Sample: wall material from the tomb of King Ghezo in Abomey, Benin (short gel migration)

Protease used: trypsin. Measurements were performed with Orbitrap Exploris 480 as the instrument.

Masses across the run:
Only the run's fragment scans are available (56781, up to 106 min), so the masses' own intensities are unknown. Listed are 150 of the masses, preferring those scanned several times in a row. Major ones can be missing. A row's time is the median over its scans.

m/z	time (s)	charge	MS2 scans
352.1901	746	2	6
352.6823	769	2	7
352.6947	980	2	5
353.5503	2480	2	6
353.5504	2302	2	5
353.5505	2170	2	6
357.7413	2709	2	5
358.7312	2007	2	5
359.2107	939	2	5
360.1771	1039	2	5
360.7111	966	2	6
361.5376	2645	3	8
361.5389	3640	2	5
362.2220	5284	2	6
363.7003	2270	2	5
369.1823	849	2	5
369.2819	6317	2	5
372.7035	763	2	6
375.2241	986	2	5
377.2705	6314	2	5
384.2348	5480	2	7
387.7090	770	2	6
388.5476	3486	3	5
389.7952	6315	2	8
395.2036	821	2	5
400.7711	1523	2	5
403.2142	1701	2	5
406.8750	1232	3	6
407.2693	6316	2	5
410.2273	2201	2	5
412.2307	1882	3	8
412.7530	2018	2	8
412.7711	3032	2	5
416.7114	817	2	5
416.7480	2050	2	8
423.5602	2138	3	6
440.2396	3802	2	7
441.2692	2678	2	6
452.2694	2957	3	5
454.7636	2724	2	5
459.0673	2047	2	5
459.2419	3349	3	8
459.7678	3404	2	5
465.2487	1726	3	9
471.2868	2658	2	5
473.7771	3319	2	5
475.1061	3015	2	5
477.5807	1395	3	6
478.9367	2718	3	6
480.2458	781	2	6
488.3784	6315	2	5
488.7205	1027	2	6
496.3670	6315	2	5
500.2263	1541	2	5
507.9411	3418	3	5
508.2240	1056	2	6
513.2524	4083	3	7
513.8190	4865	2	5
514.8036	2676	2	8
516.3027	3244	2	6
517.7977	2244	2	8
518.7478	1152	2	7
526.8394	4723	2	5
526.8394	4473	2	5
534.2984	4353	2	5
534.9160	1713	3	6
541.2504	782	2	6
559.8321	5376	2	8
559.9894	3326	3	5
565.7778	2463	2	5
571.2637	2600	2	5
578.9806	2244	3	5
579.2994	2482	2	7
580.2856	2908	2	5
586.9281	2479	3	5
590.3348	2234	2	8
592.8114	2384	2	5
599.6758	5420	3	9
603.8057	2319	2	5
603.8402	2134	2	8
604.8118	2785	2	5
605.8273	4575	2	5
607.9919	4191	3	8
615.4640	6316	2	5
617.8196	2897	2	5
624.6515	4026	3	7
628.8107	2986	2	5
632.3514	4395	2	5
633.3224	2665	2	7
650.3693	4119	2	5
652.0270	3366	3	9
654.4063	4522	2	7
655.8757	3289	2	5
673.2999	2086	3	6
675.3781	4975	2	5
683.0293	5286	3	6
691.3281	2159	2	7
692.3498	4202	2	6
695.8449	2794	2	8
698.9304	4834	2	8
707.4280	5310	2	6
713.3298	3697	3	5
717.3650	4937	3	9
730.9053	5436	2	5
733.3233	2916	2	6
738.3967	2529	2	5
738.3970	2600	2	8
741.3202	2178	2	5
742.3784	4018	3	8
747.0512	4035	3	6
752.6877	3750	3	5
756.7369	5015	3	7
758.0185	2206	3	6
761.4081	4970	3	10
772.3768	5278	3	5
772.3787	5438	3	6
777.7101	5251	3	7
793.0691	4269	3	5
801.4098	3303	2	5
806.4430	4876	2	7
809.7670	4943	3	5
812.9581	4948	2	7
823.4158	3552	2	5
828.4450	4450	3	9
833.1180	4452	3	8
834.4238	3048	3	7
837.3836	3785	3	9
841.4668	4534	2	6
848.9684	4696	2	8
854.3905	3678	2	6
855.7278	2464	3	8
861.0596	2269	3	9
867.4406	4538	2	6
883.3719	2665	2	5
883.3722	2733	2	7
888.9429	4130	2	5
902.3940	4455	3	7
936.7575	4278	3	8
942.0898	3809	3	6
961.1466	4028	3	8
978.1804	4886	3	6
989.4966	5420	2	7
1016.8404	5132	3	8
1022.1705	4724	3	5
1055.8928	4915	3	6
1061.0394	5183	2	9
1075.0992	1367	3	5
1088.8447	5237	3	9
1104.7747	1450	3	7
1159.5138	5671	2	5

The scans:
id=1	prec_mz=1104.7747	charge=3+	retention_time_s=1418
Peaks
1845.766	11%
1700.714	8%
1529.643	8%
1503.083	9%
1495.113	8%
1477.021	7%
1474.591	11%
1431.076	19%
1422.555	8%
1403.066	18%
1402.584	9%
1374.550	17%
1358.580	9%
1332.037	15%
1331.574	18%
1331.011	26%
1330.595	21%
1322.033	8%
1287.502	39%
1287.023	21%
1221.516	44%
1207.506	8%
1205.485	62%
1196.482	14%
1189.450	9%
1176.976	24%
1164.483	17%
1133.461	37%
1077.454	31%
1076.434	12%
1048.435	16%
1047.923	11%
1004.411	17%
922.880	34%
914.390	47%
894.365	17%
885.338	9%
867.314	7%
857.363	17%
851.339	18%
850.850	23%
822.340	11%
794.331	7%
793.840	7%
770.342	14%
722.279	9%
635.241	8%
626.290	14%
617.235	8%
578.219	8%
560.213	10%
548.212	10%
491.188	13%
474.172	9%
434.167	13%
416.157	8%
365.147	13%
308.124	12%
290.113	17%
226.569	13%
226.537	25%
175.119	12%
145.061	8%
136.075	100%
Interpretation: GSYGSGGSSYGSGGGSYGSGGGGGGHGSYGSGSSSGGYR
Confidence: 99%
Other contenders: none in contention
Ions assigned: 136.075 = imm Y; 1205.485 = y29^2; 914.390 = y10; 1221.516 = y13; 1287.502 = b16-H2O; 1133.461 = y27^2; 922.880 = y22^2; 1077.454 = y11; 1176.976 = y28^2; 850.850 = y20^2; 1287.023 = y30^2; 1431.076 = b35^2; 894.365 = y21^2; 1164.483 = y12; 1004.411 = y23^2; 290.113 = b3-H2O; 857.363 = y9; 770.342 = y8; 1196.482 = y29-H2O^2; 626.290 = y6; 434.167 = b5-H2O; 491.188 = b6-H2O; 365.147 = b4; 308.124 = b3; 1076.434 = y25^2; 175.119 = y1; 822.340 = y19^2; 1047.923 = y24^2; 1474.591 = y35^2; 548.212 = b7-H2O; 1503.083 = y36^2; 885.338 = b10-H2O; 1402.584 = y33^2; 1358.580 = y14; 722.279 = b9-H2O; 635.241 = b8-H2O; 1700.714 = y20; 1422.555 = y34-NH3^2; 1322.033 = y31-NH3^2; 1529.643 = y17; 145.061 = b2; 793.840 = y18^2

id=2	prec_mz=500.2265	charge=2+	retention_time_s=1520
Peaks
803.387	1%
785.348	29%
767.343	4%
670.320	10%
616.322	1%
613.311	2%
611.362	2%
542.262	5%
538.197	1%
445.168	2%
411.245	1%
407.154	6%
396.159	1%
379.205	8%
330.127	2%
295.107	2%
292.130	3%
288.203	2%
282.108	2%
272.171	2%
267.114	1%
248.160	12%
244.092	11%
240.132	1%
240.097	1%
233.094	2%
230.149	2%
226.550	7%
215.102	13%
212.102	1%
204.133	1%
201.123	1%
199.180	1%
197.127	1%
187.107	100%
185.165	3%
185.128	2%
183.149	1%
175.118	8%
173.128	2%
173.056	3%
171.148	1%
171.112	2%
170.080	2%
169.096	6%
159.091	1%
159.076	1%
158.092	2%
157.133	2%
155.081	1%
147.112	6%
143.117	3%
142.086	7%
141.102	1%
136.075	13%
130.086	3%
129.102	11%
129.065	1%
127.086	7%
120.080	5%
Interpretation: DVDGAYMTK
Confidence: 99%
Other contenders: none in contention
Ions assigned: 187.107 = a2; 785.348 = y7; 215.102 = b2; 136.075 = imm Y; 248.160 = y2; 129.102 = y1-H2O; 244.092 = internal DGA; 670.320 = y6; 147.112 = y1; 407.154 = internal DGAY; 542.262 = y4; 767.343 = y7-H2O; 292.130 = internal GAY; 130.086 = y1-NH3; 173.056 = internal DG; 230.149 = y2-H2O; 233.094 = internal MT; 330.127 = b3; 396.159 = internal YMT; 129.065 = internal GA

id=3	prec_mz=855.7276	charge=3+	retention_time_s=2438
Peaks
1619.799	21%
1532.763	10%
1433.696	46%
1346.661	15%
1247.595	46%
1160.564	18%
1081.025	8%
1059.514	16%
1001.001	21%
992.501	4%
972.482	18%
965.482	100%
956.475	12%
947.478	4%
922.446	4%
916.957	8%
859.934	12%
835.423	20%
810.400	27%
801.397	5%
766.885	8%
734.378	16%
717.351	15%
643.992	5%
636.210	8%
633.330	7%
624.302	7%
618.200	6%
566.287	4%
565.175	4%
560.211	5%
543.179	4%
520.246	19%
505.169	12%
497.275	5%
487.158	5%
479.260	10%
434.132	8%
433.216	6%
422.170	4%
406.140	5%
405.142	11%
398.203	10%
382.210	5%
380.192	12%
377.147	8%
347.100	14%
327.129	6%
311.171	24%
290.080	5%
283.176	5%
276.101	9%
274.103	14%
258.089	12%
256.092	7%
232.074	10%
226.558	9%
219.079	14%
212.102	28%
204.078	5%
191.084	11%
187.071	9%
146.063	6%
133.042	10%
Interpretation: MSGEC[Carbamidomethyl]APNVSVSVSTSHTTISGGGSR
Confidence: 99%
Other contenders: none in contention
Ions assigned: 965.482 = y20^2; 1247.595 = y13; 1433.696 = y15; 212.102 = internal PN; 810.400 = y17^2; 311.171 = internal PNV; 1619.799 = y17; 1001.001 = y21^2; 835.423 = y9; 520.246 = y6; 972.482 = y10; 1160.564 = y12; 1059.514 = y11; 734.378 = y8; 1346.661 = y14; 717.351 = y15^2; 219.079 = b2; 274.103 = internal SGE; 347.100 = internal GEC[Carbamidomethyl]; 956.475 = y20-H2O^2; 258.089 = b3-H2O; 859.934 = y18^2; 191.084 = a2; 405.142 = b4; 1532.763 = y16; 232.074 = internal C[Carbamidomethyl]A; 133.042 = imm C(cam); 398.203 = internal PNVS; 276.101 = b3; 187.071 = internal GE; 916.957 = y19^2; 1081.025 = y22^2; 377.147 = a4; 766.885 = y16^2; 636.210 = b6; 434.132 = internal SGEC[Carbamidomethyl]; 624.302 = y13^2; 633.330 = y7; 256.092 = internal SGE-H2O; 433.216 = y5; 618.200 = b6-H2O; 382.210 = internal APNV; 290.080 = internal EC[Carbamidomethyl]; 204.078 = internal C[Carbamidomethyl]A-CO; 801.397 = y17-H2O^2; 497.275 = internal PNVSV; 565.175 = b5

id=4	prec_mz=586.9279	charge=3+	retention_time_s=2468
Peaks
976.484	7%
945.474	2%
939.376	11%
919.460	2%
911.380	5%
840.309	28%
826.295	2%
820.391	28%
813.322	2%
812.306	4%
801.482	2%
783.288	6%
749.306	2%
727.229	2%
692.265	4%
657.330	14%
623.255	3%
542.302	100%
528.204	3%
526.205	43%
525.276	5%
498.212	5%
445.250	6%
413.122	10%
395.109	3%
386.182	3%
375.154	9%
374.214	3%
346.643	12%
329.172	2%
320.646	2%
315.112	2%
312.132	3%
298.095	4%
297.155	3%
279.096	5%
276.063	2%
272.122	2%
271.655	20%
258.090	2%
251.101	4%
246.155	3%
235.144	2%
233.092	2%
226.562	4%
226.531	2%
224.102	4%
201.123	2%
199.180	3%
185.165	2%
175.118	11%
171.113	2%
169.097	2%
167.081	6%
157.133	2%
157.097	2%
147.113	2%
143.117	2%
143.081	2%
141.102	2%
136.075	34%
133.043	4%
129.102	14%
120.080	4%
Interpretation: HC[Carbamidomethyl]DLPC[Carbamidomethyl]GVYDPAQAR
Confidence: 99%
Other contenders: none in contention
Ions assigned: 542.302 = y5; 526.205 = b4; 136.075 = imm Y; 840.309 = b7; 820.391 = y7; 271.655 = y5^2; 657.330 = y6; 129.102 = internal GV-CO; 939.376 = b8; 175.118 = y1; 413.122 = b3; 976.484 = y9; 783.288 = b6; 445.250 = y4; 525.276 = y5-NH3; 911.380 = a8; 498.212 = a4; 279.096 = internal YD; 298.095 = b2; 251.101 = internal YD-CO; 692.265 = internal PC[Carbamidomethyl]GVYD; 133.043 = imm C(cam); 395.109 = b3-H2O; 312.132 = b5^2; 623.255 = b5; 246.155 = y2; 374.214 = y3; 297.155 = internal PAQ; 169.097 = internal PA; 157.097 = internal GV; 258.090 = internal PC[Carbamidomethyl]; 315.112 = internal PC[Carbamidomethyl]G; 919.460 = y8; 141.102 = internal PA-CO; 329.172 = y6^2; 276.063 = internal C[Carbamidomethyl]D

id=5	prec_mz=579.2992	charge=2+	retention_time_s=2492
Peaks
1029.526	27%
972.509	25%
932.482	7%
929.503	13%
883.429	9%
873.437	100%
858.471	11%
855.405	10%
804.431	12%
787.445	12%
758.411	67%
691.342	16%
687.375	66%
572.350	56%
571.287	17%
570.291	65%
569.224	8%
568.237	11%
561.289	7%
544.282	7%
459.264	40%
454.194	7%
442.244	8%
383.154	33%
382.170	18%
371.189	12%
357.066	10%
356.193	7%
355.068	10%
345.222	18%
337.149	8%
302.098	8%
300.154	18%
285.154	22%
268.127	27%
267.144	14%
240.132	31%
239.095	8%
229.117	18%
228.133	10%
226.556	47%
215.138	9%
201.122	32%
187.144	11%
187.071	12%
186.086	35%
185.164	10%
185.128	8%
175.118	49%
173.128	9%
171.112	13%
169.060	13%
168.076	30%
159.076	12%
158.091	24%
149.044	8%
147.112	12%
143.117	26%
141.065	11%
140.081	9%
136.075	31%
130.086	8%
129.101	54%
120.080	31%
Interpretation: QGVDADINGLR
Confidence: 99%
Other contenders: none in contention
Ions assigned: 873.437 = y8; 758.411 = y7; 687.375 = y6; 570.291 = prec-H2O^2; 572.350 = y5; 175.118 = y1; 459.264 = y4; 186.086 = b2; 383.154 = b4-NH3; 201.122 = internal DI-CO; 168.076 = b2-H2O; 1029.526 = y10; 268.127 = b3-NH3; 143.117 = internal GL-CO; 972.509 = y9; 158.091 = a2; 285.154 = b3; 382.170 = b4-H2O; 229.117 = internal DI; 300.154 = internal ADI; 345.222 = y3; 267.144 = b3-H2O; 171.112 = internal GL; 169.060 = b2-NH3; 159.076 = internal DA-CO; 187.071 = internal DA; 568.237 = b6-H2O; 228.133 = internal IN; 302.098 = internal DAD; 454.194 = b5-NH3

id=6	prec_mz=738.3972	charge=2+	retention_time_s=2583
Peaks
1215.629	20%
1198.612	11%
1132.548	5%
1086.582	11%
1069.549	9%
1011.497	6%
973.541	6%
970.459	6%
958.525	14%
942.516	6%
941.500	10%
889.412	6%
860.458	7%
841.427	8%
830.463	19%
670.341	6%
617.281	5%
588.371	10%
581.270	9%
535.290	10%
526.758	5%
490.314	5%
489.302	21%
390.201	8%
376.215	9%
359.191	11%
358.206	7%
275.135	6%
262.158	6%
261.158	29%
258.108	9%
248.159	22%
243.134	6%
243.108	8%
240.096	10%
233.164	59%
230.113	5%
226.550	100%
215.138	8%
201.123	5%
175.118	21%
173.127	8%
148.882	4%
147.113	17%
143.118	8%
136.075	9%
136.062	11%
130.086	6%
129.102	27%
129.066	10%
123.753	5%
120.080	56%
Interpretation: FLEQQNQVLQTK
Confidence: 99%
Other contenders: none in contention
Ions assigned: 233.164 = a2; 120.080 = imm F; 261.158 = b2; 129.102 = y1-H2O; 248.159 = y2; 489.302 = y4; 1215.629 = y10; 830.463 = y7; 147.113 = y1; 958.525 = y8; 1086.582 = y9; 359.191 = y3-NH3; 1198.612 = y10-NH3; 240.096 = internal EQ-H2O; 535.290 = y9-NH3^2; 941.500 = y8-NH3; 588.371 = y5; 258.108 = internal EQ; 1069.549 = y9-NH3; 376.215 = y3; 390.201 = b3; 215.138 = internal LE-CO; 243.108 = internal QN; 358.206 = y3-H2O; 970.459 = b8-NH3; 130.086 = y1-NH3; 243.134 = internal LE; 230.113 = internal QT

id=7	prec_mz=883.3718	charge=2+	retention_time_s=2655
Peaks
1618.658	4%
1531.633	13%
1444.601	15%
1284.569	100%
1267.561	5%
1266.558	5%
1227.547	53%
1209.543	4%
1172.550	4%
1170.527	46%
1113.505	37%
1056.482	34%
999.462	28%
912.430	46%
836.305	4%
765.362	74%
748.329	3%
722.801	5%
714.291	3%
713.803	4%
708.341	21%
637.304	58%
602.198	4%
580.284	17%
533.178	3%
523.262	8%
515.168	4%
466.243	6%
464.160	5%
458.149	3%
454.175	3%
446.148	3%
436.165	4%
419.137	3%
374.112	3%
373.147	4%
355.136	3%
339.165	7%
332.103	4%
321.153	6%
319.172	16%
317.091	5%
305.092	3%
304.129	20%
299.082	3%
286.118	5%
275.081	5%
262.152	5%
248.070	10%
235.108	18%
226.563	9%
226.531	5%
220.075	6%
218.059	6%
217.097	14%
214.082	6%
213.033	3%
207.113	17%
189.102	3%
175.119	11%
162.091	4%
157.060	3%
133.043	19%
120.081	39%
Interpretation: FSSC[Carbamidomethyl]GGGGGSFGAGGGFGSR
Confidence: 99%
Other contenders: none in contention
Ions assigned: 1284.569 = y16; 765.362 = y9; 637.304 = y7; 1227.547 = y15; 1170.527 = y14; 912.430 = y10; 120.081 = imm F; 1113.505 = y13; 1056.482 = y12; 999.462 = y11; 708.341 = y8; 304.129 = b3-H2O; 133.043 = imm C(cam); 235.108 = b2; 580.284 = y6; 207.113 = a2; 319.172 = y3; 1444.601 = y17; 217.097 = b2-H2O; 1531.633 = y18; 175.119 = y1; 248.070 = internal SC[Carbamidomethyl]; 523.262 = y5; 466.243 = y4; 218.059 = internal C[Carbamidomethyl]G; 220.075 = internal SC[Carbamidomethyl]-CO; 722.801 = y17^2; 275.081 = internal C[Carbamidomethyl]GG; 464.160 = b4-H2O; 1267.561 = y16-H2O iso1; 262.152 = y2; 1266.558 = y16-H2O; 713.803 = y17-H2O^2; 1618.658 = y19; 1209.543 = y15-H2O; 836.305 = b10-H2O; 332.103 = internal C[Carbamidomethyl]GGG; 305.092 = internal SC[Carbamidomethyl]G; 714.291 = y17-NH3^2; 748.329 = y9-NH3

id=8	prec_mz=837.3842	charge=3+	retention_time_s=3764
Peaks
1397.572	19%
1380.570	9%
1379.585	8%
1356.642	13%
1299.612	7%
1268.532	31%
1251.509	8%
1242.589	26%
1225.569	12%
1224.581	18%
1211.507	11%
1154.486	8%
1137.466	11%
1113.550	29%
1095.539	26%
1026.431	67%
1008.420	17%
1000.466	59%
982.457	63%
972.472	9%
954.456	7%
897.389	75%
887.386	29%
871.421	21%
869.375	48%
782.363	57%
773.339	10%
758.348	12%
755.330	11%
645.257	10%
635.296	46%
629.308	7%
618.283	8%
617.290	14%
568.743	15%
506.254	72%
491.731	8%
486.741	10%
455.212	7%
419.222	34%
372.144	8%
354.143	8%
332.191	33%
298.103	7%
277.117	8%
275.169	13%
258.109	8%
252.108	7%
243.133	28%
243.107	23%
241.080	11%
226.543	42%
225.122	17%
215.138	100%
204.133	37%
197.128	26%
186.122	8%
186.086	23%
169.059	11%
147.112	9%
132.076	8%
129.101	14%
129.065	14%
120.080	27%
Interpretation: EIETYHNLLEGGQEDFESSGAGK
Confidence: 99%
Other contenders: none in contention
Ions assigned: 215.138 = a2; 897.389 = y9; 506.254 = y6; 1026.431 = y10; 982.457 = b8-H2O; 1000.466 = b8; 782.363 = y8; 869.375 = b7-H2O; 635.296 = y7; 204.133 = y2; 419.222 = y5; 332.191 = y4; 1268.532 = y13; 887.386 = b7; 1113.550 = b9; 243.133 = b2; 120.080 = imm F; 1242.589 = b10; 1095.539 = b9-H2O; 186.086 = internal GQ; 243.107 = internal GGQ; 1397.572 = y14; 1224.581 = b10-H2O; 225.122 = b2-H2O; 1008.420 = y10-H2O; 568.743 = y11-H2O^2; 129.101 = y1-H2O; 129.065 = internal GA; 617.290 = y7-H2O; 275.169 = y3; 1356.642 = b12; 1225.569 = b10-NH3; 1211.507 = y12; 1137.466 = y11-NH3; 755.330 = b6-H2O; 773.339 = b6; 972.472 = a8; 147.112 = y1; 491.731 = b8-H2O^2; 186.122 = y2-H2O; 258.109 = internal QE; 277.117 = internal FE; 1154.486 = y11; 1251.509 = y13-NH3; 455.212 = b4-H2O; 1299.612 = b11; 252.108 = internal HN

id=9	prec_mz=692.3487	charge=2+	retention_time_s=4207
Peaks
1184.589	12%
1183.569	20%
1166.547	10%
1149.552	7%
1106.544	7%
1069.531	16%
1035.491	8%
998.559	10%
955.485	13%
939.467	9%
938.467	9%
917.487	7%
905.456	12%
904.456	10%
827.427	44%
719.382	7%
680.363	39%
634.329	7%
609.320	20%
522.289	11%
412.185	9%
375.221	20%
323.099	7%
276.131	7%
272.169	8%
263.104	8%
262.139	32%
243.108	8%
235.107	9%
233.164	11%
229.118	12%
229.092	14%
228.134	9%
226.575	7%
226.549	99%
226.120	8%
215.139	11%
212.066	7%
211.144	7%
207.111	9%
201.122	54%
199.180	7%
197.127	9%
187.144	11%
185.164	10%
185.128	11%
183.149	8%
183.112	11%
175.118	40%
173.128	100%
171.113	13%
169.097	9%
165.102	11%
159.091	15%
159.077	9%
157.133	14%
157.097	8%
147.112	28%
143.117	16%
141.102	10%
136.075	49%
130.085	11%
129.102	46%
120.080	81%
Interpretation: SLNNQFASFIDK
Confidence: 99%
Other contenders: none in contention
Ions assigned: 173.128 = a2; 120.080 = imm F; 201.122 = b2; 129.102 = y1-H2O; 827.427 = y7; 680.363 = y6; 262.139 = y2; 147.112 = y1; 375.221 = y3; 1183.569 = y10; 609.320 = y5; 1069.531 = y9; 229.092 = internal NN; 955.485 = y8; 229.118 = internal ID; 522.289 = y4; 183.112 = b2-H2O; 130.085 = y1-NH3; 1166.547 = y10-NH3; 228.134 = internal LN; 235.107 = internal SF; 412.185 = b4-NH3; 159.077 = internal AS; 939.467 = y8-NH3 iso1; 207.111 = internal SF-CO; 938.467 = y8-NH3; 243.108 = internal NQ; 276.131 = internal QF

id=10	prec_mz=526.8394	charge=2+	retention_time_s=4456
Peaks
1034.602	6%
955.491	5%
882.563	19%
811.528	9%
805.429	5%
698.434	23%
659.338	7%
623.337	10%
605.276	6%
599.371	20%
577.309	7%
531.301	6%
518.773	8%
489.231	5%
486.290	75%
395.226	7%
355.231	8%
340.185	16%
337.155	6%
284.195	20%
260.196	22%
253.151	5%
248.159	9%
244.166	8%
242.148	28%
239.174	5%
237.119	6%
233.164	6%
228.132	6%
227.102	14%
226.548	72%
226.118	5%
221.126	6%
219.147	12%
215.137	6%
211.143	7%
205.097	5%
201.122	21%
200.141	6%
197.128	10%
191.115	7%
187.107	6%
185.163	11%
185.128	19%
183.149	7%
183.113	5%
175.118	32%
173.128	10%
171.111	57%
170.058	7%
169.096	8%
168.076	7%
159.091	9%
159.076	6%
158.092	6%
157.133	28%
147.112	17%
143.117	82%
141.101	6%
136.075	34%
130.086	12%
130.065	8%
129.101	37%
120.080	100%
Interpretation: AIGLVLPELK
Confidence: 99%
Other contenders: none in contention
Ions assigned: 486.290 = y4; 129.101 = y1-H2O; 157.133 = a2; 242.148 = b3; 698.434 = y6; 260.196 = y2; 599.371 = y5; 284.195 = internal IGL; 185.128 = b2; 147.112 = y1; 340.185 = internal LPE; 130.086 = y1-NH3; 811.528 = y7; 355.231 = b4

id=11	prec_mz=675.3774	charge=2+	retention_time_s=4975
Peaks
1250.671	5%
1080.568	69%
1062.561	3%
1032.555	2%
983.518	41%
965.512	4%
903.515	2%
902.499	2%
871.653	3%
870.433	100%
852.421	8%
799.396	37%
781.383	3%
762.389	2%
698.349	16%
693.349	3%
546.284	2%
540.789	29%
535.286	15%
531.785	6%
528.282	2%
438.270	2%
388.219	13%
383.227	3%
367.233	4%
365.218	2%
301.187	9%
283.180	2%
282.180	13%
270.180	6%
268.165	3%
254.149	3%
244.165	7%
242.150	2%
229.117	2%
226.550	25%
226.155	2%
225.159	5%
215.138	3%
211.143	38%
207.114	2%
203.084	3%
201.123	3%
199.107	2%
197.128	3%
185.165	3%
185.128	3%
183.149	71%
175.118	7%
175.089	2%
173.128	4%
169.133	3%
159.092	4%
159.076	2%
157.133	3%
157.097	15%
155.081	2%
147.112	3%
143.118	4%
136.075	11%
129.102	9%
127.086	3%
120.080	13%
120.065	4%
Interpretation: VGLPLATYFSGPK
Confidence: 99%
Other contenders: none in contention
Ions assigned: 870.433 = y8; 183.149 = internal LP-CO; 1080.568 = y10; 983.518 = y9; 211.143 = internal LP; 799.396 = y7; 540.789 = y10^2; 698.349 = y6; 157.097 = b2; 535.286 = y5; 388.219 = y4; 282.180 = internal PLA; 120.080 = imm F; 136.075 = imm Y; 301.187 = y3; 129.102 = a2; 852.421 = y8-H2O; 244.165 = y2; 531.785 = y10-H2O^2; 270.180 = b3; 1250.671 = y12; 965.512 = y9-H2O; 367.233 = b4; 127.086 = internal GP-CO; 383.227 = internal PLAT; 1062.561 = y10-H2O; 185.128 = internal LA; 268.165 = internal GLP; 157.133 = internal LA-CO; 147.112 = y1; 781.383 = y7-H2O; 226.155 = y2-H2O; 155.081 = internal GP

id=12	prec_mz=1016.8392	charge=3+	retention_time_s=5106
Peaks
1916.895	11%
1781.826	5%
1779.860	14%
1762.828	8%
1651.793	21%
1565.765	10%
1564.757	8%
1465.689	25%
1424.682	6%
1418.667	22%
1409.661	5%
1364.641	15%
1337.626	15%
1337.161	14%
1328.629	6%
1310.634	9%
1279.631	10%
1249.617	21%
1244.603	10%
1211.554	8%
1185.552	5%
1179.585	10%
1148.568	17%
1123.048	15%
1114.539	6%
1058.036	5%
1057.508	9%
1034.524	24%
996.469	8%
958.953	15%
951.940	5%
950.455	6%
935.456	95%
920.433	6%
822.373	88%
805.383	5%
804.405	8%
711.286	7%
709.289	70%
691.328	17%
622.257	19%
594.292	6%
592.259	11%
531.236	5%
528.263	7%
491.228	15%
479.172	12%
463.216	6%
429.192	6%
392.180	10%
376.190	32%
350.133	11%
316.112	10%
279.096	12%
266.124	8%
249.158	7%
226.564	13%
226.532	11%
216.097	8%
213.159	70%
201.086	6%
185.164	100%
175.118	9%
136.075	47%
Interpretation: VLYDAEISQIHQSVTDTNVILSMDNSR
Confidence: 99%
Other contenders: none in contention
Ions assigned: 185.164 = a2; 935.456 = y8; 822.373 = y7; 709.289 = y6; 213.159 = b2; 136.075 = imm Y; 376.190 = y3; 1465.689 = y13; 1034.524 = y9; 1418.667 = y25^2; 1249.617 = y11; 1651.793 = y15; 622.257 = y5; 1148.568 = y10; 691.328 = b6; 958.953 = y17^2; 1364.641 = y12; 1123.048 = y20^2; 1337.161 = b24^2; 1779.860 = y16; 479.172 = internal YDAE; 279.096 = internal YD; 1916.895 = y17; 350.133 = internal YDA; 1565.765 = y14 iso1; 392.180 = internal LYD; 1179.585 = y21^2; 316.112 = internal DAE; 1279.631 = b23^2; 1057.508 = b19^2; 175.118 = y1; 804.405 = b7; 1762.828 = y16-NH3; 216.097 = internal SQ; 266.124 = internal HQ; 1564.757 = y14; 1114.539 = y20-NH3^2; 1328.629 = b24-NH3^2; 201.086 = internal AE; 463.216 = internal LYDA; 1409.661 = y25-H2O^2

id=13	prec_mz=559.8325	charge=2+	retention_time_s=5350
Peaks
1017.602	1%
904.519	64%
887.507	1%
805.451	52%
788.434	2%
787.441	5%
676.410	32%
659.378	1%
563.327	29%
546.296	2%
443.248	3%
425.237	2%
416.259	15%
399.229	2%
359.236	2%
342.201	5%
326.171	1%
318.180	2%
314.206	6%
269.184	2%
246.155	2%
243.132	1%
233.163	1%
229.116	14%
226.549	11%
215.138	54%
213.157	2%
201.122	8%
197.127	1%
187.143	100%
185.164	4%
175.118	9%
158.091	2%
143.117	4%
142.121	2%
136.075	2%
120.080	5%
Interpretation: TLVELFGLAR
Confidence: 99%
Other contenders: none in contention
Ions assigned: 187.143 = a2; 904.519 = y8; 215.138 = b2; 805.451 = y7; 676.410 = y6; 563.327 = y5; 416.259 = y4; 229.116 = internal VE; 175.118 = y1; 201.122 = internal VE-CO; 314.206 = b3; 342.201 = internal LVE; 787.441 = y7-H2O; 120.080 = imm F; 185.164 = internal LV-CO; 443.248 = b4; 546.296 = y5-NH3; 213.157 = internal LV; 246.155 = y2; 359.236 = y3; 399.229 = y4-NH3; 158.091 = y1-NH3; 318.180 = internal LFG; 425.237 = b4-H2O; 243.132 = internal EL; 197.127 = b2-H2O; 659.378 = y6-NH3; 1017.602 = y9

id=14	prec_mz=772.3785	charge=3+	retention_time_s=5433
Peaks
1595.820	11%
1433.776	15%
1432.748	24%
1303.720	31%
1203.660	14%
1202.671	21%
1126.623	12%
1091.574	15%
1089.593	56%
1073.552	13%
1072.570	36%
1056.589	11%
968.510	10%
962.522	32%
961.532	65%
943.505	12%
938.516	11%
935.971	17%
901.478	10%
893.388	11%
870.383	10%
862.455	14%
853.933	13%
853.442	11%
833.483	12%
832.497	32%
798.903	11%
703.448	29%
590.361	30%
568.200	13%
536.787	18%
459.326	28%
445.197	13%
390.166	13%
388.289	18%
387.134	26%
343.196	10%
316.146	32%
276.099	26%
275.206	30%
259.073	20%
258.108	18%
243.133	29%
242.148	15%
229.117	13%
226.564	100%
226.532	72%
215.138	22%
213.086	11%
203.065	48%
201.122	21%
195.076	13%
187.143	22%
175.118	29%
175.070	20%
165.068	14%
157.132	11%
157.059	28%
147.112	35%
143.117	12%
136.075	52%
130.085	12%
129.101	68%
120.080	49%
Interpretation: SDLEM[Oxidation]QYETLQEELMALKK
Confidence: 99%
Other contenders: none in contention
Ions assigned: 129.101 = y1-H2O; 961.532 = y8; 1089.593 = y9; 136.075 = imm Y; 203.065 = b2; 1072.570 = y9-NH3; 147.112 = y1; 316.146 = b3; 832.497 = y7; 1303.720 = y11; 275.206 = y2; 590.361 = y5; 243.133 = internal LE; 703.448 = y6; 459.326 = y4; 276.099 = internal M[Oxidation]Q; 1432.748 = y12; 215.138 = internal TL; 187.143 = internal TL-CO; 1202.671 = y10; 201.122 = internal DL-CO; 175.070 = a2; 388.289 = y3; 258.108 = internal QE; 536.787 = y9-NH3^2; 935.971 = y15^2; 242.148 = internal LQ; 862.455 = y14^2; 445.197 = b4; 229.117 = internal DL; 390.166 = internal LEM[Oxidation]; 853.933 = y14-NH3^2; 568.200 = internal EM[Oxidation]QY; 130.085 = y1-NH3; 1595.820 = y13; 853.442 = y14-H2O^2; 343.196 = internal TLQ

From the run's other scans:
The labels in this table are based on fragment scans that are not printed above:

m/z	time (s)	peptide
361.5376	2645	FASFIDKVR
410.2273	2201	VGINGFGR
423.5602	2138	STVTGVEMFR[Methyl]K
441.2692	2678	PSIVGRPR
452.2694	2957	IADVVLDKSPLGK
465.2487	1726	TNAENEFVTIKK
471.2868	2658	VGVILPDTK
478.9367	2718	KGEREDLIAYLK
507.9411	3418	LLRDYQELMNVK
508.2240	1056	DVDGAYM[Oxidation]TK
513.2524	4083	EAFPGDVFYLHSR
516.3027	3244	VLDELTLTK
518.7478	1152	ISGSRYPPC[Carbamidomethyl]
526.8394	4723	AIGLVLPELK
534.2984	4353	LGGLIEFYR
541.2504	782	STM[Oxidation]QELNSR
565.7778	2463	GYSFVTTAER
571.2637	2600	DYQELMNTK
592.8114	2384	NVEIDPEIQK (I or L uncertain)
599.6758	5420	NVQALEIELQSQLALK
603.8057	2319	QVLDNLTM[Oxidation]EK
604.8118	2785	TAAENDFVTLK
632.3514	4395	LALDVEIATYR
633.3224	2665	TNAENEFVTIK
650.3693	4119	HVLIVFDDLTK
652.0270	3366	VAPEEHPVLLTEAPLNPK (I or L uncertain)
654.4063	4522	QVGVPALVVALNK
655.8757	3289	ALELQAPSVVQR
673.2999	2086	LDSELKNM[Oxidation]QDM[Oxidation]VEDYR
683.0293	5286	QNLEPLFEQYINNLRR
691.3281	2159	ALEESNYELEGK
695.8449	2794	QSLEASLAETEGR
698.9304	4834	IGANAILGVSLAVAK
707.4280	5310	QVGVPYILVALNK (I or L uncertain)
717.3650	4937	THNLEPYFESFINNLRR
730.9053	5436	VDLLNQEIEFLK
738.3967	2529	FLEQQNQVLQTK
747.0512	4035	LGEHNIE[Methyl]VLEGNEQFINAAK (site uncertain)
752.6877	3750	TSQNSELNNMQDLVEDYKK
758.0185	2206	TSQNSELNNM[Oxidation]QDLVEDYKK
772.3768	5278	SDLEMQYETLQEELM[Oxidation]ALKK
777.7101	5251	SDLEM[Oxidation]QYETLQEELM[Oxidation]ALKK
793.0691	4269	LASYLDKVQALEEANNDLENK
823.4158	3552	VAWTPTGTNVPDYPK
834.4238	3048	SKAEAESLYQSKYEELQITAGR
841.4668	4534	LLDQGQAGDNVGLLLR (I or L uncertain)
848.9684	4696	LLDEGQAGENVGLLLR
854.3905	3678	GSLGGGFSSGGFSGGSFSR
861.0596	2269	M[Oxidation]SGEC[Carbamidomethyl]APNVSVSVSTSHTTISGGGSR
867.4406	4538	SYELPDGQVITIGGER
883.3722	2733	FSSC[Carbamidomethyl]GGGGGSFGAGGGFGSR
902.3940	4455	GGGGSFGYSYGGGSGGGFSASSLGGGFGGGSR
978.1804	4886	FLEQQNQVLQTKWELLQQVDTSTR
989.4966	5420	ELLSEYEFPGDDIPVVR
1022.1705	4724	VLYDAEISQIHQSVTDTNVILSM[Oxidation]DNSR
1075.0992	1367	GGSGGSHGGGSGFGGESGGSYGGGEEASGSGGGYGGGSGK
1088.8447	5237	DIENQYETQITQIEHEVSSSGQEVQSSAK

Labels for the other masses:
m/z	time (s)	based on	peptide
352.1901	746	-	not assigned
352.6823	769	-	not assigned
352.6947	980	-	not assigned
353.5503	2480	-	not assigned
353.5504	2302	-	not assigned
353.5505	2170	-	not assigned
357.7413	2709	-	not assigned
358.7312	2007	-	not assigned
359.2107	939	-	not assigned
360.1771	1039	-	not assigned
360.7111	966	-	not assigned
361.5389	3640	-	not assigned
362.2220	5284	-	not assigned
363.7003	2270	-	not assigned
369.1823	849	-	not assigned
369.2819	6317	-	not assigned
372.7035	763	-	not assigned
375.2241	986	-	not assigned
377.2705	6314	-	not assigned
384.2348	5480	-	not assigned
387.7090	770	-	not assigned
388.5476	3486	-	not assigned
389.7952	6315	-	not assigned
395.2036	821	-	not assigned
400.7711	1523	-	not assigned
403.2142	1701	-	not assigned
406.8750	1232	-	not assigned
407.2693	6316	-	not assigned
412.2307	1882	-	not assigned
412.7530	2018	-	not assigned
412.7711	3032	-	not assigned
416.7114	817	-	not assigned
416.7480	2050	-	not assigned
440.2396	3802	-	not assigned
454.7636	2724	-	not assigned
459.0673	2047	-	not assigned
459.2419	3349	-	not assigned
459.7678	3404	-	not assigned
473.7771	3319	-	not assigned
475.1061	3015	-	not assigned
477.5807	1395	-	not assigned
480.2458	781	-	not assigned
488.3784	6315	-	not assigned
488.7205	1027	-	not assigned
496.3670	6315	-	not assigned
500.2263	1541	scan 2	DVDGAYMTK
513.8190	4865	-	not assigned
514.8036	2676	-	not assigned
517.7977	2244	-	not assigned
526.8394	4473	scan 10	AIGLVLPELK
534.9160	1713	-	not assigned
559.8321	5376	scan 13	TLVELFGLAR
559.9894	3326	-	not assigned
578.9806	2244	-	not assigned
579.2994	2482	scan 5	QGVDADINGLR
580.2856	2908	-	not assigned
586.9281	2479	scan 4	HC[Carbamidomethyl]DLPC[Carbamidomethyl]GVYDPAQAR
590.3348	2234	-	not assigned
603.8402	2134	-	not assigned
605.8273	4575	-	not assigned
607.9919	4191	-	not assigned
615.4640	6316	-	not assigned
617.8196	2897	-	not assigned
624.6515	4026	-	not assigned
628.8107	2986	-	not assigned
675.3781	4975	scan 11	VGLPLATYFSGPK
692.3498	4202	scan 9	SLNNQFASFIDK
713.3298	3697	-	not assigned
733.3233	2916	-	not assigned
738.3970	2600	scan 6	FLEQQNQVLQTK
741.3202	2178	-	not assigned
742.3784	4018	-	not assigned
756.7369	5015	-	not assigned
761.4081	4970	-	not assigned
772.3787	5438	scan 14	SDLEM[Oxidation]QYETLQEELMALKK
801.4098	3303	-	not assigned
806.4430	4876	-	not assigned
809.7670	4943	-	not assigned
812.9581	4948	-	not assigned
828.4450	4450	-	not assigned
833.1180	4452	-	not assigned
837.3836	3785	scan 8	EIETYHNLLEGGQEDFESSGAGK
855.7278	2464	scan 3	MSGEC[Carbamidomethyl]APNVSVSVSTSHTTISGGGSR
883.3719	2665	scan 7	FSSC[Carbamidomethyl]GGGGGSFGAGGGFGSR
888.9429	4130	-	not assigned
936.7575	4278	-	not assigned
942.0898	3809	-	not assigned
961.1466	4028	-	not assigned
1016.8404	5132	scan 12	VLYDAEISQIHQSVTDTNVILSMDNSR
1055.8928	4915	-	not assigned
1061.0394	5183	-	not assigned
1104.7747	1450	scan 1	GSYGSGGSSYGSGGGSYGSGGGGGGHGSYGSGSSSGGYR
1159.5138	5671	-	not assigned